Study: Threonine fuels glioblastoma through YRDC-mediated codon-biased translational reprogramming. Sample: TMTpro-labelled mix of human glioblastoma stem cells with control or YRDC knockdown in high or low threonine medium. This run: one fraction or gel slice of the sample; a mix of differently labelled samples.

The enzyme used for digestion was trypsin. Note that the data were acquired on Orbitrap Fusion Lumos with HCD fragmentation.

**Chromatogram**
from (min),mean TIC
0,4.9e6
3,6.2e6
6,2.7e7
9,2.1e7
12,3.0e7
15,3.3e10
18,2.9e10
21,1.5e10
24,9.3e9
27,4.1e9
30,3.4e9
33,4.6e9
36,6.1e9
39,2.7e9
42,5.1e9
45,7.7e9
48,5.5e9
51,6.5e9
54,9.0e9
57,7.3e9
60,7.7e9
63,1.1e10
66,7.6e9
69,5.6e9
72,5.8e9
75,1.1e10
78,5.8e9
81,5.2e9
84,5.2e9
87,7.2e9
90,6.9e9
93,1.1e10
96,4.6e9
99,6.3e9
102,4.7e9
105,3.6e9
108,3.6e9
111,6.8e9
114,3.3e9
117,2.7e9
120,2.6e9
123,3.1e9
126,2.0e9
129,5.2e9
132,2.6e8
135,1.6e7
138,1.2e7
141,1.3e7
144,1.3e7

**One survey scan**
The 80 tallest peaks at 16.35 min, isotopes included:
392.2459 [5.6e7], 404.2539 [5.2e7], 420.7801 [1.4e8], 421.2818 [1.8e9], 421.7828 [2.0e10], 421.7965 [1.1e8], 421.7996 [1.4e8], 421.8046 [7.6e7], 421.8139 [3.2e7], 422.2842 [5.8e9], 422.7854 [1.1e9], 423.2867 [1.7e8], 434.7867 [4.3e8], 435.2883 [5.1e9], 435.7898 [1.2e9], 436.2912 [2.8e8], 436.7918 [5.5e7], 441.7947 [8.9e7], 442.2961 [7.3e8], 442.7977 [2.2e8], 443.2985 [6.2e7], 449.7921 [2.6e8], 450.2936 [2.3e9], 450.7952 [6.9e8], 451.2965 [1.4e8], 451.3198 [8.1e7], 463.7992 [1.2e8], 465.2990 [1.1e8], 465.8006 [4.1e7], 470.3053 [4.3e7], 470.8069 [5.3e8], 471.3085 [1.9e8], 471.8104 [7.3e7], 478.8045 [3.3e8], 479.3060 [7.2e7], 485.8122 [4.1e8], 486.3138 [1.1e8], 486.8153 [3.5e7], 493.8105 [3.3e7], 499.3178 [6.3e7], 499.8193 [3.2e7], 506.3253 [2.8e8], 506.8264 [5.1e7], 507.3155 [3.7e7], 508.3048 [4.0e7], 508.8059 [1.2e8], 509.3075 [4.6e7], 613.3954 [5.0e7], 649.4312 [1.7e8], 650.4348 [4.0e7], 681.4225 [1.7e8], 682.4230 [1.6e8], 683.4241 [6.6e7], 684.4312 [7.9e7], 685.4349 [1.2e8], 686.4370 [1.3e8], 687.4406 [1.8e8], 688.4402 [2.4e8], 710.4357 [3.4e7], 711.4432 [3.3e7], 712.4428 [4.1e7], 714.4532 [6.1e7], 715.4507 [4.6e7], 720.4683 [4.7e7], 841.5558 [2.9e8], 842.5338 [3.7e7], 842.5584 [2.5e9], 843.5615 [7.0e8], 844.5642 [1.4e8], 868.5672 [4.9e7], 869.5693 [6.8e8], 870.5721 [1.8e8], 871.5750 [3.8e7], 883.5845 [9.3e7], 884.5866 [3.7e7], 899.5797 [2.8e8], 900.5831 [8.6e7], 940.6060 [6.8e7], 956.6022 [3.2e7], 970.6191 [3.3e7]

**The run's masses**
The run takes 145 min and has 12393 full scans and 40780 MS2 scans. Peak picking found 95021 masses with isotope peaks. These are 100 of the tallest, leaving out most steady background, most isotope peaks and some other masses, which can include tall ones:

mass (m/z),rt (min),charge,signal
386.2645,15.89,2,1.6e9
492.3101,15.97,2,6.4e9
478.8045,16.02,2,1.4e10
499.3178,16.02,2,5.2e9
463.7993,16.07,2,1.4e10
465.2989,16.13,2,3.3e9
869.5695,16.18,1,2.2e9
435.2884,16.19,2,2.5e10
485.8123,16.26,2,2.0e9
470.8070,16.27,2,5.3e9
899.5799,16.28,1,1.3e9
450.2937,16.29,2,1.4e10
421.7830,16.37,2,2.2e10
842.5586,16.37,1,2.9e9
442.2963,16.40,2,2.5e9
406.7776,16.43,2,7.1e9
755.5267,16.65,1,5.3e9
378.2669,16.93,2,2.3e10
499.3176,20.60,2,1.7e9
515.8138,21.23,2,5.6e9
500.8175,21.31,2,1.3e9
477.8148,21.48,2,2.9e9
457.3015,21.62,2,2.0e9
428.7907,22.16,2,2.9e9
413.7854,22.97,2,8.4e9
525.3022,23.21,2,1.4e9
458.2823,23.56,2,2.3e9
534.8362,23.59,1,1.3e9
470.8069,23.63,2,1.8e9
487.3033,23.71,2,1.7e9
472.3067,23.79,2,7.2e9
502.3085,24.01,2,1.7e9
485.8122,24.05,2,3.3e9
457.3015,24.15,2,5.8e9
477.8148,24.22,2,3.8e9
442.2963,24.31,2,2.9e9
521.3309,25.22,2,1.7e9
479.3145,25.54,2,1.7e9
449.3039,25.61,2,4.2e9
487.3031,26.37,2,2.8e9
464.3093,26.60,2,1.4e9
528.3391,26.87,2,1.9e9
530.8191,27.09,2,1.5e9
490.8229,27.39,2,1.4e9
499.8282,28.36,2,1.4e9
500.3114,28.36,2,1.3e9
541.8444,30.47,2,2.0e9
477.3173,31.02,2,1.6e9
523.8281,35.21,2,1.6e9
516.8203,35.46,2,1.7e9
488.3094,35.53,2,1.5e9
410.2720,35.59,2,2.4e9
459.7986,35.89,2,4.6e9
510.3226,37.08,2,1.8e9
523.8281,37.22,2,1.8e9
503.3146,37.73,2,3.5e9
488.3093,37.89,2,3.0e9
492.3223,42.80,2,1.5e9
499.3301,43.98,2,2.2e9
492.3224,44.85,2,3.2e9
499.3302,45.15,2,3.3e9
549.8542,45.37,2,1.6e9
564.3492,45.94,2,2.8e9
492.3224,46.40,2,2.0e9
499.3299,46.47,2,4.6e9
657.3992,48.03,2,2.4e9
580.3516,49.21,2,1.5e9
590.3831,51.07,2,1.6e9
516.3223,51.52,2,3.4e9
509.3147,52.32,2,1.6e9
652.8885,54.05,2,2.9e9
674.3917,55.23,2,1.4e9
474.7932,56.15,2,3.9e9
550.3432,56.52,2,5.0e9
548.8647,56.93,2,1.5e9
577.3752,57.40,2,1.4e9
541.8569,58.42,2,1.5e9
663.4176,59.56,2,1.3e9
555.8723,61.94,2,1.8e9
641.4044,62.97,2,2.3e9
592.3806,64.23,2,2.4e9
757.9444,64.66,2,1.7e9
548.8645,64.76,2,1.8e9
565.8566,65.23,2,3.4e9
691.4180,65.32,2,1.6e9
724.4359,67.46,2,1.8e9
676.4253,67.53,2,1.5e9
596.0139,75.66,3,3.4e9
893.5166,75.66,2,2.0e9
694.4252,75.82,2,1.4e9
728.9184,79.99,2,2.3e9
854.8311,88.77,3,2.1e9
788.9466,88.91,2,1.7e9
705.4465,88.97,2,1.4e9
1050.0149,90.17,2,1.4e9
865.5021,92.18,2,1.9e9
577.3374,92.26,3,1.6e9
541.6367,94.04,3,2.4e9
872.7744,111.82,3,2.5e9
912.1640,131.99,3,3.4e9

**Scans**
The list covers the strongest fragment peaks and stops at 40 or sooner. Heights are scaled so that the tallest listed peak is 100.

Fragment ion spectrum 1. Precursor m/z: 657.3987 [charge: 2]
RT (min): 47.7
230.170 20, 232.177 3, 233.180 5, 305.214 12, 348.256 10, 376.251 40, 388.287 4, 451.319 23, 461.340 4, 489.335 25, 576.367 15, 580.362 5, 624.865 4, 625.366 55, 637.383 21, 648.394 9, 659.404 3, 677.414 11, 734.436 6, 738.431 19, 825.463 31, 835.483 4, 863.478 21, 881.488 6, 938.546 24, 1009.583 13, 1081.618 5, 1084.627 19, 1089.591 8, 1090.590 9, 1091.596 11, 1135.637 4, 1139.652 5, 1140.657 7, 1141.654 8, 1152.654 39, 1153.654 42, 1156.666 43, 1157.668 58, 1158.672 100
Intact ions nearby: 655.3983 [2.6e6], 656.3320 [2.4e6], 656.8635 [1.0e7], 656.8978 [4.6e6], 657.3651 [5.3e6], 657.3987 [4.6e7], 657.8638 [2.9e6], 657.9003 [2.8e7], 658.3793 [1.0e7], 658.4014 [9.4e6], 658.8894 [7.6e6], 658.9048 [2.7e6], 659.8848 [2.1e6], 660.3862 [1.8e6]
Top candidate: (+304.21)-ALSTGEK(+304.21) - near certain
Protein: Peptidyl-prolyl cis-trans isomerase A (PPIA, P62937) (or a close relative)
Marked peaks: b1 (376.251), y5 (825.463), b2 (489.335), y6 (938.546), y1 (451.319), y3 (637.383), b6 (863.478), y4 (738.431), b3 (576.367), tag ion (305.214), b4 (677.414), a1 (348.256), prec-H2O 2+ (648.394), b5 (734.436), y2 (580.362), a6 (835.483), a2 (461.340), b4-H2O (659.404)

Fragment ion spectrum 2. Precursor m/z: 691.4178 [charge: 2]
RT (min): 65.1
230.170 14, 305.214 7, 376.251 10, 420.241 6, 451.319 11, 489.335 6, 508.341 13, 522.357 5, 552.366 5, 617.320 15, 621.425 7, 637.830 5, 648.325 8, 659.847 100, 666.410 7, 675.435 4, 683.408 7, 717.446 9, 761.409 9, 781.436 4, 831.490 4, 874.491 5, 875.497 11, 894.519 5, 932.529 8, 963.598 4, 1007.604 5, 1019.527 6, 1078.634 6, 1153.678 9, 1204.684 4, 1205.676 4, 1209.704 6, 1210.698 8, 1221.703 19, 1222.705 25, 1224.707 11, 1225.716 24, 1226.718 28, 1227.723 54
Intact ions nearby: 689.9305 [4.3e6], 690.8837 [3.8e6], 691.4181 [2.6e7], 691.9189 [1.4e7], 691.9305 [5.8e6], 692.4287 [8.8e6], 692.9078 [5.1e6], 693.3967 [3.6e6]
Top candidate: (+304.21)-DNNLLGK(+304.21) - very likely
Protein: Heat shock cognate 71 kDa protein (HSPA8, P11142) (or a close relative)
Marked peaks: y2 (508.341), y1 (451.319), b4 (761.409), b3 (648.325), tag ion (305.214), y3 (621.425), b1 (420.241), b5 (874.491)

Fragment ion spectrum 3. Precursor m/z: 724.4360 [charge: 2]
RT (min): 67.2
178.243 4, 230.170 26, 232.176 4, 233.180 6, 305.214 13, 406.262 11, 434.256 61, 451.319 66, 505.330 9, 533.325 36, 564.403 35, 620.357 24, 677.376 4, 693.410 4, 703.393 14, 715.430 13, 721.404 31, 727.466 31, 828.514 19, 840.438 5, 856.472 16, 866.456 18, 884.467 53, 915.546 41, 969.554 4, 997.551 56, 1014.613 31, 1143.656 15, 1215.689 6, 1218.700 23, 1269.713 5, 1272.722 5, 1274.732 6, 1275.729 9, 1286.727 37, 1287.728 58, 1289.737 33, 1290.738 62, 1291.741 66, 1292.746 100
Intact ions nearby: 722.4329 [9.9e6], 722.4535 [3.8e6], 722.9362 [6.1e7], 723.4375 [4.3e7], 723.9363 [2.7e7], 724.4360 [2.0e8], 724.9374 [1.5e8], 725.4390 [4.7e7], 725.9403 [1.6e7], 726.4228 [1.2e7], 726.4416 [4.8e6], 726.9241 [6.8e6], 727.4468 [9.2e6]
Top candidate: (+304.21)-EVSTYIK(+304.21) - near certain
Protein: Elongation factor 1-alpha 1 (EEF1A1, P68104) (or a close relative)
Marked peaks: y1 (451.319), b1 (434.256), b6 (997.551), b5 (884.467), y5 (915.546), b2 (533.325), y2 (564.403), y6 (1014.613), y3 (727.466), b4 (721.404), b3 (620.357), y4 (828.514), b5-H2O (866.456), a5 (856.472), b4-H2O (703.393), tag ion (305.214), prec-H2O 2+ (715.430), a1 (406.262), a2 (505.330), a6 (969.554), a4 (693.410)

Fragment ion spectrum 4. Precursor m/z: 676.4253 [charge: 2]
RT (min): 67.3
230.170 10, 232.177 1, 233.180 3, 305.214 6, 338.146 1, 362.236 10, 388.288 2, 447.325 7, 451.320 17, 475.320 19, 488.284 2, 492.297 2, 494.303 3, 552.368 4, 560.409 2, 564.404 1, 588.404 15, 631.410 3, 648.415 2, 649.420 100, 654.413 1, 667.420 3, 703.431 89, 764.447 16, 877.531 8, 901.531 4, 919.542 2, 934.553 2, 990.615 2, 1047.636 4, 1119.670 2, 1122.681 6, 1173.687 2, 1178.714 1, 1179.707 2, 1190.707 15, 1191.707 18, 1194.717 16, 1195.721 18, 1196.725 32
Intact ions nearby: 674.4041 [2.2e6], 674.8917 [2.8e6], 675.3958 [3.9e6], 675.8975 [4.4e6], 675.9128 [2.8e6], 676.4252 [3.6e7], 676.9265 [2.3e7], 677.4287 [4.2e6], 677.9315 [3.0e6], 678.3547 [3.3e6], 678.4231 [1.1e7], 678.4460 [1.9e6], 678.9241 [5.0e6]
Top candidate: (+304.21)-GIIDPTK(+304.21) - near certain
Protein: 60 kDa heat shock protein, mitochondrial (HSPD1, P10809)
Marked peaks: y3 (649.420), b4 (703.431), b2 (475.320), y1 (451.320), y4 (764.447), b3 (588.404), b1 (362.236), y5 (877.531), a2 (447.325), tag ion (305.214), b6 (901.531), y2 (552.368), prec-H2O 2+ (667.420), y3-H2O (631.410), y6 (990.615), a3 (560.409)

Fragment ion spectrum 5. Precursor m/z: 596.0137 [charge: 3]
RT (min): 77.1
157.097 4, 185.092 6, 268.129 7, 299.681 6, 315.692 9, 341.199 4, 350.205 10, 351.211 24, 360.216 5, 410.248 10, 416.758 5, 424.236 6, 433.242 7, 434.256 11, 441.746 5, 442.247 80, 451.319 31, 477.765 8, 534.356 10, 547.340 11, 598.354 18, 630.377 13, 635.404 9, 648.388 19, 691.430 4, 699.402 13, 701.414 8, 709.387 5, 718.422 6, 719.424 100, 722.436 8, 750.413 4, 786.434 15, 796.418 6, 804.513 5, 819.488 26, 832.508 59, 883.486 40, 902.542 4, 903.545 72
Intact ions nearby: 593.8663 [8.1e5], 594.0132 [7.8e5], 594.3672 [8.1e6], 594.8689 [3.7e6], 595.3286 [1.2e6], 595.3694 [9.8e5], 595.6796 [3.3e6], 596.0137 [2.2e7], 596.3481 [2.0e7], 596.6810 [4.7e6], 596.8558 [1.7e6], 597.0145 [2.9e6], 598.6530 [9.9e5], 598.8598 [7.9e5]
Top candidate: (+304.21)-EITALAPSTM(+15.99)K(+304.21) - near certain
Protein: Actin, cytoplasmic 2 (ACTG1, P63261) (or a close relative)
Marked peaks: b4 (719.424), y5 2+ (442.247), b6 (903.545), b5 (832.508), y5 (883.486), y1 (451.319), y5-CH4SO (819.488), b3 (648.388), y2 (598.354), y4 (786.434), b3-H2O (630.377), y3 (699.402), b2 (547.340), b1 (434.256), y5-CH4SO 2+ (410.248), y3 2+ (350.205), y2-CH4SO (534.356), y3-CH4SO (635.404), y4-CH4SO (722.436), y6 2+ (477.765), b4-H2O (701.414), y5-H2O 2+ (433.242), y2 2+ (299.681), int PS (185.092), a5 (804.513), y3-H2O 2+ (341.199), int PS-CO (157.097), a4 (691.430)

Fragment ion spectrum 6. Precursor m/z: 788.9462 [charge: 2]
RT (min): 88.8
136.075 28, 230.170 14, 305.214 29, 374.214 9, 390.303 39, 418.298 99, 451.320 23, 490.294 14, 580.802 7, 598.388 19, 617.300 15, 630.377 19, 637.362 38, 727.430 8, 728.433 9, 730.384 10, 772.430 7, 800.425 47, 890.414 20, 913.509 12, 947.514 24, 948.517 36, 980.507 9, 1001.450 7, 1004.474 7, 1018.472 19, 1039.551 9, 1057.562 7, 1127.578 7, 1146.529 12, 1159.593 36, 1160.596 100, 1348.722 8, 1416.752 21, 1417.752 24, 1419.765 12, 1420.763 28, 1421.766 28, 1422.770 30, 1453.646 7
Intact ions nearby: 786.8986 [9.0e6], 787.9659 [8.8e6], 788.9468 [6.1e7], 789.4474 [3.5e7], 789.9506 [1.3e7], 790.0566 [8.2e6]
Top candidate: (+304.21)-LPDGYEFK(+304.21) - near certain
Protein: Galectin-1 (LGALS1, P09382)
Marked peaks: b1 (418.298), a1 (390.303), y7 (1159.593), tag ion (305.214), imm(Y) (136.075), y5 (947.514), y1 (451.320), b3 (630.377), y2 (598.388), y3 (727.430)

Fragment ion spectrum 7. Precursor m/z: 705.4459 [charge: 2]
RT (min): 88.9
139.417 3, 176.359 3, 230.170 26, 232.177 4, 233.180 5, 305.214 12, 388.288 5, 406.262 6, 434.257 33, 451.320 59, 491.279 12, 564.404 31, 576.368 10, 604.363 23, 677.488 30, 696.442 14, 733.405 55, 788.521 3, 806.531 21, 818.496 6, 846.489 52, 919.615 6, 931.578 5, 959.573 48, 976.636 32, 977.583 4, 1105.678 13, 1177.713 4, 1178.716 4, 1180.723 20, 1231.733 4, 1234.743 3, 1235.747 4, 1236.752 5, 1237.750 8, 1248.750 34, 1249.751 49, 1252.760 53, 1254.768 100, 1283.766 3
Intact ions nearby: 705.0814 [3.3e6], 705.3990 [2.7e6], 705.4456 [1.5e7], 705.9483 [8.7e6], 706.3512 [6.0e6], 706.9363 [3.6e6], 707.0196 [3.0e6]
Top candidate: (+304.21)-EGLELLK(+304.21) - very likely
Protein: Alpha-enolase (ENO1, P06733) (or a close relative)
Marked peaks: y1 (451.320), b4 (733.405), b5 (846.489), b6 (959.573), b1 (434.257), y6 (976.636), y2 (564.404), y3 (677.488), b3 (604.363), y4 (806.531), prec-H2O 2+ (696.442), b2 (491.279), tag ion (305.214), a3 (576.368), y5 (919.615), a1 (406.262), a5 (818.496), a6 (931.578), y4-H2O (788.521)

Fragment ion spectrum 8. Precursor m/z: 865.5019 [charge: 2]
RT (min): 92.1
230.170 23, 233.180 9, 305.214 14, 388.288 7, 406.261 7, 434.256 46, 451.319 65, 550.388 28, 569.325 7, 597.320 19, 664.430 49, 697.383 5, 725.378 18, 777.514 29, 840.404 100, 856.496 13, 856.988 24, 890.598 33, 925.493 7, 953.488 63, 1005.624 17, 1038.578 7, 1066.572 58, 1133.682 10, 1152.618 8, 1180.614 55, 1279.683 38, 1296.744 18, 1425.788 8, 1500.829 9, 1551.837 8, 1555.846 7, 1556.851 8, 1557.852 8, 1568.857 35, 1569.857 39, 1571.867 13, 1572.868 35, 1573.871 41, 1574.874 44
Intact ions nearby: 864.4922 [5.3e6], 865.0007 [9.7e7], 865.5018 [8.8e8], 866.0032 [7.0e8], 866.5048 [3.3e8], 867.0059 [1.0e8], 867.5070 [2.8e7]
Top candidate: (+304.21)-EYQDLLNVK(+304.21) - near certain
Protein: Vimentin (VIM, P08670) (or a close relative)
Marked peaks: b4 (840.404), y1 (451.319), b5 (953.488), b6 (1066.572), b7 (1180.614), y3 (664.430), b1 (434.256), b8 (1279.683), y5 (890.598), y4 (777.514), y2 (550.388), prec-NH3 2+ (856.988), b2 (597.320), b3 (725.378), y8 (1296.744), y6 (1005.624), tag ion (305.214), prec-H2O 2+ (856.496), y7 (1133.682), a7 (1152.618), a1 (406.261), a6 (1038.578), a5 (925.493), a2 (569.325), a3 (697.383)

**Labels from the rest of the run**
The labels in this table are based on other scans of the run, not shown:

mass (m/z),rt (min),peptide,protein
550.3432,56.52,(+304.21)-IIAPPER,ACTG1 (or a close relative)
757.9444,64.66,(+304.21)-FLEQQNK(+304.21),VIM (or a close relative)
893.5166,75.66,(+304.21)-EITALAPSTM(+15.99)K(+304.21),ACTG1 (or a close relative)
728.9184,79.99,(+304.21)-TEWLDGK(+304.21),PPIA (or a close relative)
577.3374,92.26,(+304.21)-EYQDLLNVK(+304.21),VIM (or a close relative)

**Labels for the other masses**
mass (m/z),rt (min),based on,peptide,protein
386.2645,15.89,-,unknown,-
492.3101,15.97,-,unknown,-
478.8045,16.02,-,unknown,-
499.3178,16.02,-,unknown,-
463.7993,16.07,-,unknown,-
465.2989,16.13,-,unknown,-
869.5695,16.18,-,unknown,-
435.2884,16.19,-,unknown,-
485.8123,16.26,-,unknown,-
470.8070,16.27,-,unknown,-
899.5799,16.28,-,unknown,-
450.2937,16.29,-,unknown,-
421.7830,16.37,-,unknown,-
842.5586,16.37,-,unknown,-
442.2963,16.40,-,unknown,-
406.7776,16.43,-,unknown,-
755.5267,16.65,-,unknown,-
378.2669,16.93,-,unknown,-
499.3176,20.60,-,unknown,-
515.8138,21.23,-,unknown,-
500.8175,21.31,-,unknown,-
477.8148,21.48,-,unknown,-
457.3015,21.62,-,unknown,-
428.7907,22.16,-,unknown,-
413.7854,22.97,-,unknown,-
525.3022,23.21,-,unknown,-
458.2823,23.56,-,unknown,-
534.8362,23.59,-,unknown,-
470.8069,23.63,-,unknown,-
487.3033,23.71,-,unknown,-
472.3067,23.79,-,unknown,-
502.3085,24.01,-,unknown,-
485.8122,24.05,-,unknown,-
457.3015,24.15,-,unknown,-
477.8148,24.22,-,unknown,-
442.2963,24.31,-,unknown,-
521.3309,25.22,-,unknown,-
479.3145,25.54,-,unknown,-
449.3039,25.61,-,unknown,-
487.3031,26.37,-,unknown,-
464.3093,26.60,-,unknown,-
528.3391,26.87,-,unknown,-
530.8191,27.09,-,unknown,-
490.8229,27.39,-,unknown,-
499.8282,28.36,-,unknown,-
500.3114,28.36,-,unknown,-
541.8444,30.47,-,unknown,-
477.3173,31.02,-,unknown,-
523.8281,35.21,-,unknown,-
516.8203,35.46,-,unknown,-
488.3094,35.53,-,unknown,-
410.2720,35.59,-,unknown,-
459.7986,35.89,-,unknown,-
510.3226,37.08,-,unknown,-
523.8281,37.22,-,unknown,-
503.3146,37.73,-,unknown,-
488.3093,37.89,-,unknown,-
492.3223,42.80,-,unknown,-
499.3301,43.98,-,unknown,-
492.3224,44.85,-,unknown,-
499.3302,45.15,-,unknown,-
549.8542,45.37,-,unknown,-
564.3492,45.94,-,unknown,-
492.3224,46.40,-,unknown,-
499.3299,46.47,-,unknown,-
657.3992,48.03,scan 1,(+304.21)-ALSTGEK(+304.21),PPIA (or a close relative)
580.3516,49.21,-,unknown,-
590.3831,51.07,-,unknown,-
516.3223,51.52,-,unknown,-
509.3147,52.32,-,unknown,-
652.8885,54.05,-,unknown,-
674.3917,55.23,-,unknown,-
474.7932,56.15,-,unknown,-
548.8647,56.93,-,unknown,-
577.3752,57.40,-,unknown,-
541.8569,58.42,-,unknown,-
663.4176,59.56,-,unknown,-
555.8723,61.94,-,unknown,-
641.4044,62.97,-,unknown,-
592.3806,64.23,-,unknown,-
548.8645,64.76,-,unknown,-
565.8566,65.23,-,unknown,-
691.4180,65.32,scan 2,(+304.21)-DNNLLGK(+304.21),HSPA8 (or a close relative)
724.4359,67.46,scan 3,(+304.21)-EVSTYIK(+304.21),EEF1A1 (or a close relative)
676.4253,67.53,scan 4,(+304.21)-GIIDPTK(+304.21),HSPD1
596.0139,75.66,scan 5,(+304.21)-EITALAPSTM(+15.99)K(+304.21),ACTG1 (or a close relative)
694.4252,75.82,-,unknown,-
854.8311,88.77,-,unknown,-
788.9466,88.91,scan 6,(+304.21)-LPDGYEFK(+304.21),LGALS1
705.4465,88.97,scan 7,(+304.21)-EGLELLK(+304.21),ENO1 (or a close relative)
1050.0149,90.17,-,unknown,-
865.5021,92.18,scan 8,(+304.21)-EYQDLLNVK(+304.21),VIM (or a close relative)
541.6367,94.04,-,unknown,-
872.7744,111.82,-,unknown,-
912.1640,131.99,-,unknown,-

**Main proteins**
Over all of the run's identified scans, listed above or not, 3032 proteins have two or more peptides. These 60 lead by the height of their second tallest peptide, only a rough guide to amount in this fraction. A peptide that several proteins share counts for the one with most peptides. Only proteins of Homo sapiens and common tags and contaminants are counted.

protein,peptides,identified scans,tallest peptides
"Actin, cytoplasmic 2 (ACTG1, P63261) (or a close relative)",34,83,5.5e9 5.0e9 3.4e9
"Peptidyl-prolyl cis-trans isomerase A (PPIA, P62937)",17,26,2.4e9 2.3e9 5.1e8
"Vimentin (VIM, P08670)",38,60,1.9e9 1.7e9 1.4e9
"Heat shock cognate 71 kDa protein (HSPA8, P11142)",35,57,1.7e9 1.6e9 9.5e8
"60 kDa heat shock protein, mitochondrial (HSPD1, P10809)",32,59,2.0e9 1.5e9 6.9e8
"Alpha-enolase (ENO1, P06733)",26,64,1.4e9 1.3e9 8.7e8
"Glyceraldehyde-3-phosphate dehydrogenase (GAPDH, P04406)",22,62,8.5e8 8.1e8 6.1e8
"Stress-70 protein, mitochondrial (HSPA9, P38646)",22,47,9.0e8 7.2e8 7.1e8
"Superoxide dismutase [Mn], mitochondrial (SOD2, P04179)",7,8,8.1e8 6.8e8 1.8e7
"ATP synthase F(1) complex subunit beta, mitochondrial (ATP5F1B, P06576)",20,24,1.3e9 6.1e8 5.0e8
"L-lactate dehydrogenase B chain (LDHB, P07195)",16,24,1.0e9 6.1e8 2.9e8
"ATP synthase F(1) complex subunit alpha, mitochondrial (ATP5F1A, P25705)",27,32,1.1e9 5.7e8 1.7e8
"Elongation factor 2 (EEF2, P13639)",23,27,5.4e8 5.0e8 3.5e8
"Galectin-1 (LGALS1, P09382)",5,18,1.7e9 4.6e8 6.8e6
"Transketolase (TKT, P29401)",19,26,6.3e8 4.2e8 4.0e8
"Tubulin beta-4B chain (TUBB4B, P68371)",5,7,4.0e8 4.0e8 4.3e6
"Tubulin alpha-1A chain (TUBA1A, Q71U36) (or a close relative)",33,65,1.8e9 3.9e8 2.5e8
"Peroxiredoxin-1 (PRDX1, Q06830)",13,16,1.5e9 3.7e8 1.9e8
"ADP/ATP translocase 2 (SLC25A5, P05141)",11,15,8.2e8 3.6e8 1.0e8
"Filamin-A (FLNA, P21333)",53,58,4.4e8 3.5e8 3.3e8
"Eukaryotic initiation factor 4A-II (EIF4A2, Q14240)",10,14,5.9e8 3.5e8 1.9e8
"Eukaryotic translation initiation factor 5A-1 (EIF5A, P63241)",5,9,3.6e8 3.5e8 7.9e7
"Nucleoside diphosphate kinase B (NME2, P22392)",8,11,5.0e8 3.4e8 1.9e8
"Inorganic pyrophosphatase (PPA1, Q15181)",13,16,3.6e8 3.2e8 1.7e8
"Histone H2B type 1-D (H2BC5, P58876) (or a close relative)",10,11,3.9e8 3.1e8 6.2e7
"10 kDa heat shock protein, mitochondrial (HSPE1, P61604)",5,5,3.9e8 3.1e8 9.6e7
"Protein SET (SET, Q01105) (or a close relative)",2,4,3.7e8 3.1e8
"Endoplasmin (HSP90B1, P14625)",24,43,3.3e8 3.0e8 2.9e8
"Malate dehydrogenase, mitochondrial (MDH2, P40926)",18,25,3.3e8 3.0e8 2.7e8
"Solute carrier family 25 member 3 (SLC25A3, Q00325)",8,8,3.7e8 3.0e8 3.3e7
"Prohibitin-2 (PHB2, Q99623)",7,9,9.1e8 2.9e8 1.8e8
"Heat shock protein HSP 90-beta (HSP90AB1, P08238)",14,16,5.4e8 2.7e8 1.1e8
"Ubiquitin-ribosomal protein eL40 fusion protein (UBA52, P62987) (or a close relative)",5,5,8.3e8 2.6e8 9.3e6
"Heat shock protein beta-1 (HSPB1, P04792)",11,18,3.6e8 2.5e8 2.2e8
"Protein disulfide-isomerase A6 (PDIA6, Q15084)",15,15,2.6e8 2.5e8 2.3e8
"Tubulin beta chain (TUBB, P07437)",23,40,7.9e8 2.4e8 1.5e8
"Heterogeneous nuclear ribonucleoproteins A2/B1 (HNRNPA2B1, P22626)",13,23,2.5e8 2.4e8 2.4e8
"Endoplasmic reticulum chaperone BiP (HSPA5, P11021)",17,19,2.7e8 2.4e8 1.9e8
"Small ribosomal subunit protein uS3 (RPS3, P23396)",11,13,3.4e8 2.4e8 1.5e8
"14-3-3 protein beta/alpha (YWHAB, P31946)",6,7,9.9e8 2.4e8 1.2e8
"Adenosylhomocysteinase (AHCY, P23526)",12,16,2.6e8 2.3e8 1.2e8
"Small ribosomal subunit protein RACK1 (RACK1, P63244)",9,10,2.5e8 2.3e8 1.2e8
"Vinculin (VCL, P18206)",32,36,2.3e8 2.2e8 1.9e8
"Glycogen phosphorylase, brain form (PYGB, P11216)",13,18,2.7e8 2.2e8 6.5e7
"Non-selective voltage-gated ion channel VDAC2 (VDAC2, P45880)",9,18,5.6e8 2.2e8 1.0e8
"Nucleophosmin (NPM1, P06748)",8,16,1.0e9 2.2e8 7.9e7
"Transcription intermediary factor 1-beta (TRIM28, Q13263)",12,13,3.1e8 2.2e8 9.1e7
"Trypsin (P00761, Sus scrofa), a common contaminant",14,22,7.6e8 2.1e8 1.1e8
"Keratin, type II cytoskeletal 1 (KRT1, P04264), a common contaminant",12,15,3.3e8 2.0e8 1.1e8
"Cytochrome c oxidase subunit 5A, mitochondrial (COX5A, P20674)",6,6,2.3e8 2.0e8 1.2e7
"Prohibitin 1 (PHB1, P35232)",5,5,2.8e8 2.0e8 7.0e7
"Far upstream element-binding protein 2 (KHSRP, Q92945)",21,32,2.1e8 1.9e8 1.3e8
"T-complex protein 1 subunit theta (CCT8, P50990)",18,23,2.1e8 1.9e8 9.4e7
"Protein disulfide-isomerase A4 (PDIA4, P13667)",17,19,4.8e8 1.9e8 1.1e8
"Heterogeneous nuclear ribonucleoproteins C1/C2 (HNRNPC, P07910)",8,10,2.0e8 1.9e8 7.5e7
"X-ray repair cross-complementing protein 6 (XRCC6, P12956)",9,9,2.5e8 1.9e8 9.9e7
"Nestin (NES, P48681)",35,38,2.1e8 1.8e8 1.4e8
"Nucleolin (NCL, P19338)",16,27,3.1e8 1.8e8 1.7e8
"Elongation factor 1-alpha 1 (EEF1A1, P68104) (or a close relative)",15,25,1.8e9 1.8e8 1.6e8
"Elongation factor Tu, mitochondrial (TUFM, P49411)",15,20,2.1e8 1.8e8 7.8e7

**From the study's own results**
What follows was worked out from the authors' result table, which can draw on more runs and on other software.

# YRDC knockdown in human GSC456 glioblastoma stem cells grown in high-threonine medium (rows 1–272 of 1360)

YRDC makes threonylcarbamoyl-AMP from threonine, bicarbonate and ATP. This is the first step in adding the t6A modification at position 37 of tRNAs that read ANN codons, a modification that supports accurate and efficient decoding. Glioblastoma stem cells (GSC456) with YRDC knocked down were compared with control-knockdown cells, both in medium with a high threonine level.

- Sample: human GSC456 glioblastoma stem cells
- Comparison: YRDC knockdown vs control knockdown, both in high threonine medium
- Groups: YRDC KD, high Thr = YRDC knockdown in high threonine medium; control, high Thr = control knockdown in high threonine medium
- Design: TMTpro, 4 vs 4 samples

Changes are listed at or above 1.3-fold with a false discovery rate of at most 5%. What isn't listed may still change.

Of 6996 proteins compared, 818 were higher and 542 lower in “YRDC KD, high Thr” than in “control, high Thr”.

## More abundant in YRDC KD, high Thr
- NGFR – Tumor necrosis factor receptor superfamily member 16  8.3-fold, 4/4 agree, q=1e-10
- PTN – Pleiotrophin  4.3-fold, 4/4 agree, q=2e-10
- AP3B2 – AP-3 complex subunit beta-2  4.2-fold, 4/4 agree, q=1e-08
- SLCO2A1 – Solute carrier organic anion transporter family member 2A1  3.9-fold, 4/4 agree, q=2e-10
- PCDH1 – Protocadherin-1  3.8-fold, 4/4 agree, q=1e-11
- CAV1 – Caveolin-1  3.5-fold, 4/4 agree, q=2e-08
- TRIM22 – E3 ubiquitin-protein ligase TRIM22  3.3-fold, 4/4 agree, q=1e-10
- CDKN1A – Cyclin-dependent kinase inhibitor 1  3.3-fold, 4/4 agree, q=5e-11
- TNC – Tenascin  3.3-fold, 4/4 agree, q=2e-11
- VGF – Neurosecretory protein VGF  3.2-fold, 4/4 agree, q=2e-11
- NDRG1 – Protein NDRG1  3-fold, 4/4 agree, q=2e-11
- HTRA1 – Serine protease HTRA1  3-fold, 4/4 agree, q=6e-07
- KIAA0513 – Uncharacterized protein KIAA0513  3-fold, 4/4 agree, q=6e-10
- PBLD – Phenazine biosynthesis-like domain-containing protein  2.9-fold, 4/4 agree, q=2e-09
- TMOD1 – Tropomodulin-1  2.8-fold, 4/4 agree, q=2e-10
- NT5E – 5'-nucleotidase  2.8-fold, 4/4 agree, q=3e-09
- HLA-B – HLA class I histocompatibility antigen, B alpha chain  2.7-fold, 4/4 agree, q=1e-10
- APOE – Apolipoprotein E  2.7-fold, 4/4 agree, q=1e-10
- SYNPO – Synaptopodin  2.7-fold, 4/4 agree, q=7e-09
- GBP1 – Guanylate-binding protein 1  2.6-fold, 4/4 agree, q=7e-11
- CTSA – Lysosomal protective protein  2.6-fold, 4/4 agree, q=2e-07
- CD59 – CD59 glycoprotein  2.6-fold, 4/4 agree, q=6e-09
- ITGA3 – Integrin alpha-3  2.6-fold, 4/4 agree, q=1e-10
- MDK – Midkine  2.5-fold, 4/4 agree, q=1e-09
- RBM47 – RNA-binding protein 47  2.5-fold, 4/4 agree, q=4e-07
- IFI30 – Gamma-interferon-inducible lysosomal thiol reductase  2.5-fold, 4/4 agree, q=4e-07
- PPP1R14C – Protein phosphatase 1 regulatory subunit 14C  2.5-fold, 4/4 agree, q=9e-08
- IGFBP5 – Insulin-like growth factor-binding protein 5  2.5-fold, 4/4 agree, q=9e-10
- SFXN3 – Sideroflexin  2.4-fold, 4/4 agree, q=1e-10
- SLC22A23 – Solute carrier family 22 member 23  2.4-fold, 4/4 agree, q=1e-10
- CRNN – Cornulin  2.4-fold, 4/4 agree, q=0.05
- CLGN – Calmegin  2.4-fold, 4/4 agree, q=1e-10
- SVIL – Supervillin  2.4-fold, 4/4 agree, q=1e-10
- S100A13 – Protein S100-A13  2.4-fold, 4/4 agree, q=4e-10
- CPQ – Carboxypeptidase Q  2.4-fold, 4/4 agree, q=1e-10
- POLD4 – DNA polymerase delta subunit 4  2.3-fold, 4/4 agree, q=2e-08
- CTSB – Cathepsin B  2.3-fold, 4/4 agree, q=4e-10
- ARSA – Arylsulfatase A  2.3-fold, 4/4 agree, q=1e-09
- NEU1 – Sialidase-1  2.3-fold, 4/4 agree, q=2e-10
- LGALS3 – Galectin-3  2.3-fold, 4/4 agree, q=1e-10
- SIAE – Sialate O-acetylesterase  2.3-fold, 4/4 agree, q=1e-10
- GPAT3 – Glycerol-3-phosphate acyltransferase 3  2.3-fold, 4/4 agree, q=1e-09
- MX1 – Interferon-induced GTP-binding protein Mx1  2.3-fold, 4/4 agree, q=2e-09
- ZNF800 – Zinc finger protein 800  2.3-fold, 4/4 agree, q=2e-08
- WLS – Protein wntless homolog  2.3-fold, 4/4 agree, q=6e-09
- TMT1B – Thiol S-methyltransferase TMT1B  2.3-fold, 4/4 agree, q=1e-10
- MVP – Major vault protein  2.3-fold, 4/4 agree, q=1e-10
- ISG15 – Ubiquitin-like protein ISG15  2.3-fold, 4/4 agree, q=2e-10
- HEXA – Beta-hexosaminidase subunit alpha  2.2-fold, 4/4 agree, q=1e-10
- OPTN – Optineurin  2.2-fold, 4/4 agree, q=1e-10
- GPC1 – Glypican-1  2.2-fold, 4/4 agree, q=4e-10
- CAPG – Macrophage-capping protein  2.2-fold, 4/4 agree, q=1e-10
- NPTX2 – Neuronal pentraxin-2  2.2-fold, 4/4 agree, q=8e-10
- SH3BGRL3 – SH3 domain-binding glutamic acid-rich-like protein 3  2.2-fold, 4/4 agree, q=1e-10
- EMILIN2 – EMILIN-2  2.2-fold, 4/4 agree, q=1e-10
- GBP2 – Guanylate-binding protein 2  2.2-fold, 4/4 agree, q=1e-10
- RAB7B – Ras-related protein Rab-7b  2.2-fold, 4/4 agree, q=5e-10
- CD44 – CD44 antigen  2.2-fold, 4/4 agree, q=2e-10
- CTSO – Cathepsin O  2.2-fold, 4/4 agree, q=8e-09
- CYBRD1 – Plasma membrane ascorbate-dependent reductase CYBRD1  2.2-fold, 4/4 agree, q=3e-08
- MACROH2A2 – Core histone macro-H2A.2  2.2-fold, 4/4 agree, q=8e-09
- MYO5B – Unconventional myosin-Vb  2.1-fold, 4/4 agree, q=1e-09
- GNB5 – Guanine nucleotide-binding protein subunit beta-5  2.1-fold, 4/4 agree, q=1e-08
- IFIT2 – Interferon-induced protein with tetratricopeptide repeats 2  2.1-fold, 4/4 agree, q=2e-10
- OCIAD2 – OCIA domain-containing protein 2  2.1-fold, 4/4 agree, q=2e-10
- HEXB – Beta-hexosaminidase subunit beta  2.1-fold, 4/4 agree, q=2e-10
- PPIC – Peptidyl-prolyl cis-trans isomerase C  2.1-fold, 4/4 agree, q=1e-07
- ACYP2 – Acylphosphatase  2.1-fold, 4/4 agree, q=5e-09
- SLC1A4 – Neutral amino acid transporter A  2.1-fold, 4/4 agree, q=3e-10
- IGFBP3 – Insulin-like growth factor binding protein 3 isoform b  2.1-fold, 4/4 agree, q=1e-09
- CALB1 – Calbindin  2.1-fold, 4/4 agree, q=2e-10
- MFGE8 – Lactadherin  2.1-fold, 4/4 agree, q=2e-10
- GUSB – Beta-glucuronidase  2.1-fold, 4/4 agree, q=2e-10
- SPARC – SPARC  2.1-fold, 4/4 agree, q=2e-10
- CMC1 – COX assembly mitochondrial protein homolog  2.1-fold, 4/4 agree, q=9e-06
- TRAF1 – TNF receptor-associated factor 1  2.1-fold, 4/4 agree, q=7e-07
- CCDC127 – Coiled-coil domain-containing protein 127  2.1-fold, 4/4 agree, q=4e-09
- GLUD2 – Glutamate dehydrogenase 2, mitochondrial  2.1-fold, 4/4 agree, q=2e-10
- COX7C – Cytochrome c oxidase subunit 7C, mitochondrial  2-fold, 4/4 agree, q=1e-07
- IDUA – Alpha-L-iduronidase  2-fold, 4/4 agree, q=8e-07
- ATP1B1 – Sodium/potassium-transporting ATPase subunit beta-1  2-fold, 4/4 agree, q=3e-10
- AGT – Angiotensinogen  2-fold, 4/4 agree, q=5e-08
- FTH1 – Ferritin heavy chain  2-fold, 4/4 agree, q=3e-08
- EEF1A2 – Elongation factor 1-alpha 2  2-fold, 4/4 agree, q=1e-09
- CD9 – CD9 antigen  2-fold, 4/4 agree, q=4e-05
- SLC43A2 – Large neutral amino acids transporter small subunit 4  2-fold, 4/4 agree, q=6e-09
- HMGN2 – Non-histone chromosomal protein HMG-17  2-fold, 4/4 agree, q=2e-09
- CASP8 – Caspase-8  2-fold, 4/4 agree, q=3e-06
- SLC44A2 – Choline transporter-like protein 2  2-fold, 4/4 agree, q=6e-10
- TFAM – Transcription factor A, mitochondrial  2-fold, 4/4 agree, q=2e-09
- CYB5R1 – NADH-cytochrome b5 reductase 1  2-fold, 4/4 agree, q=4e-10
- DPP4 – Dipeptidyl peptidase 4  2-fold, 4/4 agree, q=3e-09
- COA5 – Cytochrome c oxidase assembly factor 5  2-fold, 4/4 agree, q=2e-05
- CAMK2B – Calcium/calmodulin-dependent protein kinase type II subunit beta  2-fold, 4/4 agree, q=4e-10
- SLC27A3 – Long-chain fatty acid transport protein 3  2-fold, 4/4 agree, q=2e-06
- COX6B1 – Cytochrome c oxidase subunit 6B1  2-fold, 4/4 agree, q=6e-07
- SESN2 – Sestrin-2  2-fold, 4/4 agree, q=2e-07
- F11R – Junctional adhesion molecule A  2-fold, 4/4 agree, q=2e-08
- SOD2 – Superoxide dismutase [Mn], mitochondrial  2-fold, 4/4 agree, q=4e-10
- ATL1 – Atlastin-1  2-fold, 4/4 agree, q=4e-10
- GLB1 – Beta-galactosidase  2-fold, 4/4 agree, q=4e-10
- SP100 – Nuclear autoantigen Sp-100  2-fold, 4/4 agree, q=4e-10
- GDF15 – Growth/differentiation factor 15  1.9-fold, 4/4 agree, q=8e-08
- RGS6 – Regulator of G-protein-signaling 6  1.9-fold, 4/4 agree, q=8e-07
- CACFD1 – Calcium channel flower homolog  1.9-fold, 4/4 agree, q=5e-09
- SQOR – Sulfide:quinone oxidoreductase, mitochondrial  1.9-fold, 4/4 agree, q=5e-10
- NAGA – Alpha-N-acetylgalactosaminidase  1.9-fold, 4/4 agree, q=3e-06
- COX6C – Cytochrome c oxidase subunit 6C  1.9-fold, 4/4 agree, q=5e-10
- SPECC1 – Cytospin-B  1.9-fold, 4/4 agree, q=2e-09
- RAB27A – Ras-related protein Rab-27A  1.9-fold, 4/4 agree, q=3e-07
- GDAP1 – Ganglioside-induced differentiation-associated protein 1  1.9-fold, 4/4 agree, q=5e-10
- GAP43 – Neuromodulin  1.9-fold, 4/4 agree, q=5e-10
- PBXIP1 – Pre-B-cell leukemia transcription factor-interacting protein 1  1.9-fold, 4/4 agree, q=5e-10
- SLC25A20 – Mitochondrial carnitine/acylcarnitine carrier protein  1.9-fold, 4/4 agree, q=5e-10
- MT-CO2 – Cytochrome c oxidase subunit 2  1.9-fold, 4/4 agree, q=5e-10
- HOGA1 – 4-hydroxy-2-oxoglutarate aldolase, mitochondrial  1.9-fold, 4/4 agree, q=2e-08
- HMGN1 – Non-histone chromosomal protein HMG-14  1.9-fold, 4/4 agree, q=5e-10
- GPR158 – Metabotropic glycine receptor  1.9-fold, 4/4 agree, q=3e-09
- PTGFRN – Prostaglandin F2 receptor negative regulator  1.9-fold, 4/4 agree, q=6e-10
- CAPS – Calcyphosin  1.9-fold, 4/4 agree, q=7e-10
- S100A16 – Protein S100-A16  1.9-fold, 4/4 agree, q=6e-10
- GPD2 – Glycerol-3-phosphate dehydrogenase, mitochondrial  1.9-fold, 4/4 agree, q=5e-10
- DDO – D-aspartate oxidase  1.9-fold, 4/4 agree, q=2e-07
- LIMA1 – LIM domain and actin-binding protein 1  1.9-fold, 4/4 agree, q=6e-10
- COX7A2 – Cytochrome c oxidase subunit 7A2, mitochondrial  1.9-fold, 4/4 agree, q=6e-10
- MACROH2A1 – Core histone macro-H2A.1  1.9-fold, 4/4 agree, q=6e-10
- CLU – Clusterin  1.9-fold, 4/4 agree, q=6e-10
- TMEM184B – Transmembrane protein 184B  1.9-fold, 4/4 agree, q=3e-06
- APOL2 – Apolipoprotein L2  1.9-fold, 4/4 agree, q=5e-10
- PDLIM3 – PDZ and LIM domain protein 3  1.9-fold, 4/4 agree, q=9e-09
- CTSC – Dipeptidyl peptidase 1  1.9-fold, 4/4 agree, q=6e-10
- CTBS – Di-N-acetylchitobiase  1.9-fold, 4/4 agree, q=2e-07
- GM2A – Ganglioside GM2 activator  1.9-fold, 4/4 agree, q=1e-09
- IFIT1 – Antiviral innate immune response effector IFIT1  1.9-fold, 4/4 agree, q=6e-10
- MAN2B1 – Lysosomal alpha-mannosidase  1.9-fold, 4/4 agree, q=6e-10
- LPCAT3 – Lysophospholipid acyltransferase 5  1.9-fold, 4/4 agree, q=9e-09

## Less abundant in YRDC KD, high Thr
- SLC35C2 – Solute carrier family 35 member C2  3.8-fold, 4/4 agree, q=3e-08
- ZFP42 – Zinc finger protein 42 homolog  3.7-fold, 4/4 agree, q=9e-10
- BRWD1 – Bromodomain and WD repeat-containing protein 1  3.5-fold, 4/4 agree, q=1e-10
- FHAD1 – Forkhead-associated domain-containing protein 1  3.4-fold, 4/4 agree, q=6e-09
- NNMT – Nicotinamide N-methyltransferase  2.8-fold, 4/4 agree, q=4e-08
- SPAG5 – Sperm-associated antigen 5  2.6-fold, 4/4 agree, q=8e-06
- OMA1 – Metalloendopeptidase OMA1, mitochondrial  2.5-fold, 4/4 agree, q=1e-07
- MASTL – Serine/threonine-protein kinase greatwall  2.5-fold, 4/4 agree, q=2e-08
- KMT2C – Histone-lysine N-methyltransferase 2C  2.4-fold, 4/4 agree, q=2e-09
- RLIM – E3 ubiquitin-protein ligase RLIM  2.4-fold, 4/4 agree, q=0.003
- SLC27A2 – Solute carrier family 27 (Fatty acid transporter), member 2, isoform CRA_b  2.4-fold, 4/4 agree, q=3e-07
- YRDC – Threonylcarbamoyl-AMP synthase  2.4-fold, 4/4 agree, q=5e-10
- ATP8A1 – Phospholipid-transporting ATPase IA  2.3-fold, 4/4 agree, q=5e-07
- SPC24 – Kinetochore protein Spc24  2.2-fold, 4/4 agree, q=1e-09
- IQGAP3 – Ras GTPase-activating-like protein IQGAP3  2.2-fold, 4/4 agree, q=3e-08
- PBK – Lymphokine-activated killer T-cell-originated protein kinase  2.2-fold, 4/4 agree, q=3e-10
- UBE2C – Ubiquitin-conjugating enzyme E2 C  2.2-fold, 4/4 agree, q=1e-10
- KIF2C – Kinesin-like protein KIF2C  2.2-fold, 4/4 agree, q=6e-08
- CKS1B – Cyclin-dependent kinases regulatory subunit 1  2.2-fold, 4/4 agree, q=5e-10
- TOP1MT – DNA topoisomerase I, mitochondrial  2.2-fold, 4/4 agree, q=2e-06
- SPC25 – Kinetochore protein Spc25  2.1-fold, 4/4 agree, q=2e-10
- MAD2L1 – Mitotic spindle assembly checkpoint protein MAD2A  2.1-fold, 4/4 agree, q=2e-10
- BUB1B – Mitotic checkpoint serine/threonine-protein kinase BUB1 beta  2.1-fold, 4/4 agree, q=2e-09
- CEP55 – Centrosomal protein of 55 kDa  2.1-fold, 4/4 agree, q=5e-09
- ADAT2 – tRNA-specific adenosine deaminase 2  2.1-fold, 4/4 agree, q=2e-07
- SCD – Stearoyl-CoA desaturase  2.1-fold, 4/4 agree, q=2e-10
- TTK – Dual specificity protein kinase TTK  2-fold, 4/4 agree, q=7e-09
- TTC3 – E3 ubiquitin-protein ligase TTC3  2-fold, 4/4 agree, q=3e-06
- NCAPG – Condensin complex subunit 3  2-fold, 4/4 agree, q=3e-10
- RACGAP1 – Rac GTPase-activating protein 1  2-fold, 4/4 agree, q=8e-06
- CIP2A – Protein CIP2A  2-fold, 4/4 agree, q=1e-09
- RCN3 – Reticulocalbin-3  2-fold, 4/4 agree, q=3e-09
- TMEM164 – Transmembrane protein 164  2-fold, 4/4 agree, q=2e-08
- TK1 – Thymidine kinase, cytosolic  2-fold, 4/4 agree, q=5e-10
- CCNB2 – G2/mitotic-specific cyclin-B2  1.9-fold, 4/4 agree, q=8e-09
- SMARCC1 – SWI/SNF complex subunit SMARCC1  1.9-fold, 4/4 agree, q=4e-10
- ZNF704 – Zinc finger protein 704  1.9-fold, 4/4 agree, q=2e-07
- NCAPD2 – Condensin complex subunit 1  1.9-fold, 4/4 agree, q=4e-10
- MMP2 – 72 kDa type IV collagenase  1.9-fold, 4/4 agree, q=3e-05
- SETDB1 – Histone-lysine N-methyltransferase SETDB1  1.9-fold, 4/4 agree, q=6e-10
- POLR1A – DNA-directed RNA polymerase I subunit RPA1  1.9-fold, 4/4 agree, q=1e-09
- FDFT1 – Squalene synthase  1.9-fold, 4/4 agree, q=6e-10
- MND1 – Meiotic nuclear division protein 1 homolog  1.9-fold, 4/4 agree, q=7e-06
- SPARCL1 – SPARC-like protein 1  1.9-fold, 4/4 agree, q=5e-08
- MAP2K6 – Dual specificity mitogen-activated protein kinase kinase 6  1.9-fold, 4/4 agree, q=1e-09
- ALG9 – Alpha-1,2-mannosyltransferase ALG9  1.8-fold, 4/4 agree, q=5e-07
- PCLO – Protein piccolo  1.8-fold, 4/4 agree, q=0.0003
- HMMR – Hyaluronan mediated motility receptor  1.8-fold, 4/4 agree, q=3e-08
- OBI1 – ORC ubiquitin ligase 1  1.8-fold, 4/4 agree, q=3e-07
- ABCA1 – Phospholipid-transporting ATPase ABCA1  1.8-fold, 4/4 agree, q=2e-08
- NCAPH – Condensin complex subunit 2  1.8-fold, 4/4 agree, q=8e-10
- SMC4 – Structural maintenance of chromosomes protein 4  1.8-fold, 4/4 agree, q=8e-10
- TRIP13 – Pachytene checkpoint protein 2 homolog  1.8-fold, 4/4 agree, q=8e-10
- PTMA – Prothymosin alpha  1.8-fold, 4/4 agree, q=4e-07
- RCOR2 – REST corepressor 2  1.8-fold, 4/4 agree, q=3e-08
- POLR3G – DNA-directed RNA polymerase III subunit RPC7  1.8-fold, 4/4 agree, q=1e-06
- SLC7A5 – Large neutral amino acids transporter small subunit 1  1.8-fold, 4/4 agree, q=6e-09
- FANCD2 – Fanconi anemia group D2 protein  1.8-fold, 4/4 agree, q=1e-09
- FANCI – Fanconi anemia group I protein  1.8-fold, 4/4 agree, q=1e-09
- CMSS1 – Protein CMSS1  1.8-fold, 4/4 agree, q=1e-09
- SMC2 – Structural maintenance of chromosomes protein 2  1.8-fold, 4/4 agree, q=1e-09
- KIF23 – Kinesin-like protein  1.8-fold, 4/4 agree, q=1e-08
- KNSTRN – Small kinetochore-associated protein  1.8-fold, 4/4 agree, q=1e-09
- ERCC6L – DNA excision repair protein ERCC-6-like  1.8-fold, 4/4 agree, q=4e-09
- DNAJC15 – DnaJ homolog subfamily C member 15  1.8-fold, 4/4 agree, q=1e-09
- RIOK1 – Serine/threonine-protein kinase RIO1  1.7-fold, 4/4 agree, q=7e-09
- CHEK2 – Serine/threonine-protein kinase Chk2  1.7-fold, 4/4 agree, q=1e-09
- R3HDM4 – R3H domain-containing protein 4  1.7-fold, 4/4 agree, q=6e-07
- RNF114 – E3 ubiquitin-protein ligase RNF114  1.7-fold, 4/4 agree, q=6e-09
- JAKMIP3 – Janus kinase and microtubule-interacting protein 3  1.7-fold, 4/4 agree, q=8e-07
- NSUN6 – tRNA (cytosine(72)-C(5))-methyltransferase NSUN6  1.7-fold, 4/4 agree, q=4e-08
- NUDT1 – Oxidized purine nucleoside triphosphate hydrolase  1.7-fold, 4/4 agree, q=2e-09
- RPL22L1 – 60S ribosomal protein L22-like 1  1.7-fold, 4/4 agree, q=2e-09
- RAB8B – Ras-related protein Rab-8B  1.7-fold, 4/4 agree, q=3e-08
- KIFC1 – Kinesin-like protein KIFC1  1.7-fold, 4/4 agree, q=9e-09
- IRX2 – Iroquois-class homeodomain protein IRX-2  1.7-fold, 4/4 agree, q=4e-08
- CDK1 – Cyclin-dependent kinase 1  1.7-fold, 4/4 agree, q=2e-09
- RIF1 – Telomere-associated protein RIF1  1.7-fold, 4/4 agree, q=2e-09
- MAZ – Myc-associated zinc finger protein  1.7-fold, 4/4 agree, q=5e-05
- TACC3 – Transforming acidic coiled-coil-containing protein 3  1.7-fold, 4/4 agree, q=8e-09
- DLGAP5 – Disks large-associated protein 5  1.7-fold, 4/4 agree, q=2e-09
- DNAAF5 – Dynein axonemal assembly factor 5  1.7-fold, 4/4 agree, q=3e-09
- KIF2B – Kinesin-like protein KIF2B  1.7-fold, 4/4 agree, q=9e-06
- TBCEL – Tubulin-specific chaperone cofactor E-like protein  1.7-fold, 4/4 agree, q=0.0003
- CCDC59 – Thyroid transcription factor 1-associated protein 26  1.7-fold, 4/4 agree, q=1e-06
- CBSL – Cystathionine beta-synthase-like protein  1.7-fold, 4/4 agree, q=3e-09
- NUF2 – Kinetochore protein Nuf2  1.6-fold, 4/4 agree, q=7e-09
- GFPT2 – Glutamine--fructose-6-phosphate aminotransferase [isomerizing] 2  1.6-fold, 4/4 agree, q=2e-07
- PNO1 – RNA-binding protein PNO1  1.6-fold, 4/4 agree, q=2e-07
- NOM1 – Nucleolar MIF4G domain-containing protein 1  1.6-fold, 4/4 agree, q=4e-09
- GPATCH4 – G patch domain-containing protein 4  1.6-fold, 4/4 agree, q=4e-08
- DHPS – Deoxyhypusine synthase  1.6-fold, 4/4 agree, q=4e-09
- MSMO1 – Methylsterol monooxygenase 1  1.6-fold, 4/4 agree, q=3e-08
- TTC33 – Tetratricopeptide repeat protein 33  1.6-fold, 4/4 agree, q=8e-07
- NDC80 – Kinetochore protein NDC80 homolog  1.6-fold, 4/4 agree, q=5e-09
- CHKA – Choline kinase alpha  1.6-fold, 4/4 agree, q=1e-08
- ACAT2 – Acetyl-CoA acetyltransferase, cytosolic  1.6-fold, 4/4 agree, q=5e-09
- DDX10 – Probable ATP-dependent RNA helicase DDX10  1.6-fold, 4/4 agree, q=5e-08
- OLIG2 – Oligodendrocyte transcription factor 2  1.6-fold, 4/4 agree, q=1e-08
- ALDOC – Fructose-bisphosphate aldolase C  1.6-fold, 4/4 agree, q=6e-09
- TCF3 – Transcription factor E2-alpha  1.6-fold, 4/4 agree, q=2e-05
- LYAR – Cell growth-regulating nucleolar protein  1.6-fold, 4/4 agree, q=5e-09
- ZBTB40 – Zinc finger and BTB domain-containing protein 40  1.6-fold, 4/4 agree, q=5e-05
- CALM2 – Calmodulin-2  1.6-fold, 4/4 agree, q=5e-06
- NFIB – Nuclear factor 1 B-type  1.6-fold, 4/4 agree, q=2e-06
- UBE2T – Ubiquitin-conjugating enzyme E2 T  1.6-fold, 4/4 agree, q=6e-09
- TOMM34 – Mitochondrial import receptor subunit TOM34  1.6-fold, 4/4 agree, q=6e-09
- DCP2 – m7GpppN-mRNA hydrolase  1.6-fold, 4/4 agree, q=5e-08
- JPT1 – Jupiter microtubule associated homolog 1  1.6-fold, 4/4 agree, q=6e-09
- MYC – Myc proto-oncogene protein  1.6-fold, 4/4 agree, q=3e-07
- FADS2 – Acyl-CoA 6-desaturase  1.6-fold, 4/4 agree, q=7e-09
- MCAM – Cell surface glycoprotein MUC18  1.6-fold, 4/4 agree, q=6e-09
- GPATCH2 – G patch domain-containing protein 2  1.6-fold, 4/4 agree, q=6e-06
- DIMT1 – Dimethyladenosine transferase  1.6-fold, 4/4 agree, q=1e-07
- SALL2 – Sal-like protein 2  1.6-fold, 4/4 agree, q=3e-08
- PLK1 – Serine/threonine-protein kinase PLK1  1.6-fold, 4/4 agree, q=6e-06
- FASN – Fatty acid synthase  1.6-fold, 4/4 agree, q=8e-09
- RIOX2 – Ribosomal oxygenase 2  1.6-fold, 4/4 agree, q=8e-09
- TRMT13 – tRNA:m(4)X modification enzyme TRM13 homolog  1.6-fold, 4/4 agree, q=0.0003
- ECT2 – Protein ECT2  1.6-fold, 4/4 agree, q=3e-05
- SNAPC4 – snRNA-activating protein complex subunit 4  1.6-fold, 4/4 agree, q=1e-05
- ESF1 – ESF1 homolog  1.6-fold, 4/4 agree, q=8e-09
- SLCO4A1 – Solute carrier organic anion transporter family member  1.6-fold, 4/4 agree, q=4e-06
- NUDT15 – Nucleotide triphosphate diphosphatase NUDT15  1.6-fold, 4/4 agree, q=8e-07
- LRRC7 – Leucine-rich repeat-containing protein 7  1.6-fold, 4/4 agree, q=2e-06
- FGD1 – FYVE, RhoGEF and PH domain-containing protein 1  1.6-fold, 4/4 agree, q=2e-06
- CIT – Citron Rho-interacting kinase  1.6-fold, 4/4 agree, q=6e-07
- HMGCS1 – Hydroxymethylglutaryl-CoA synthase, cytoplasmic  1.6-fold, 4/4 agree, q=7e-09
- WDR4 – tRNA (guanine-N(7)-)-methyltransferase non-catalytic subunit WDR4  1.6-fold, 4/4 agree, q=2e-07
- MEN1 – Menin  1.6-fold, 4/4 agree, q=1e-05
- EPHA2 – Ephrin type-A receptor 2  1.5-fold, 4/4 agree, q=1e-08
- PRC1 – Protein regulator of cytokinesis 1  1.5-fold, 4/4 agree, q=8e-08
- IMPDH1 – Inosine-5'-monophosphate dehydrogenase 1  1.5-fold, 4/4 agree, q=1e-08
- PM20D2 – Xaa-Arg dipeptidase  1.5-fold, 4/4 agree, q=1e-08
- SNAPC1 – snRNA-activating protein complex subunit 1  1.5-fold, 4/4 agree, q=9e-06
- RAB3A – Ras-related protein Rab-3A  1.5-fold, 4/4 agree, q=6e-07

Proteins of mitosis and the spindle checkpoint are lower after knockdown, including MAD2L1, BUB1B, TTK, KIF2C, SPC24, SPC25 and UBE2C. The CDK inhibitor p21 (CDKN1A) is higher, which suggests slowed proliferation. Interferon- and stress-related proteins (TRIM22, GBP1, HLA-B, IFI30) and NGFR also rise, so part of the response may reflect general cell stress rather than codon-specific translation. The replicates are repeat cultures of one cell line.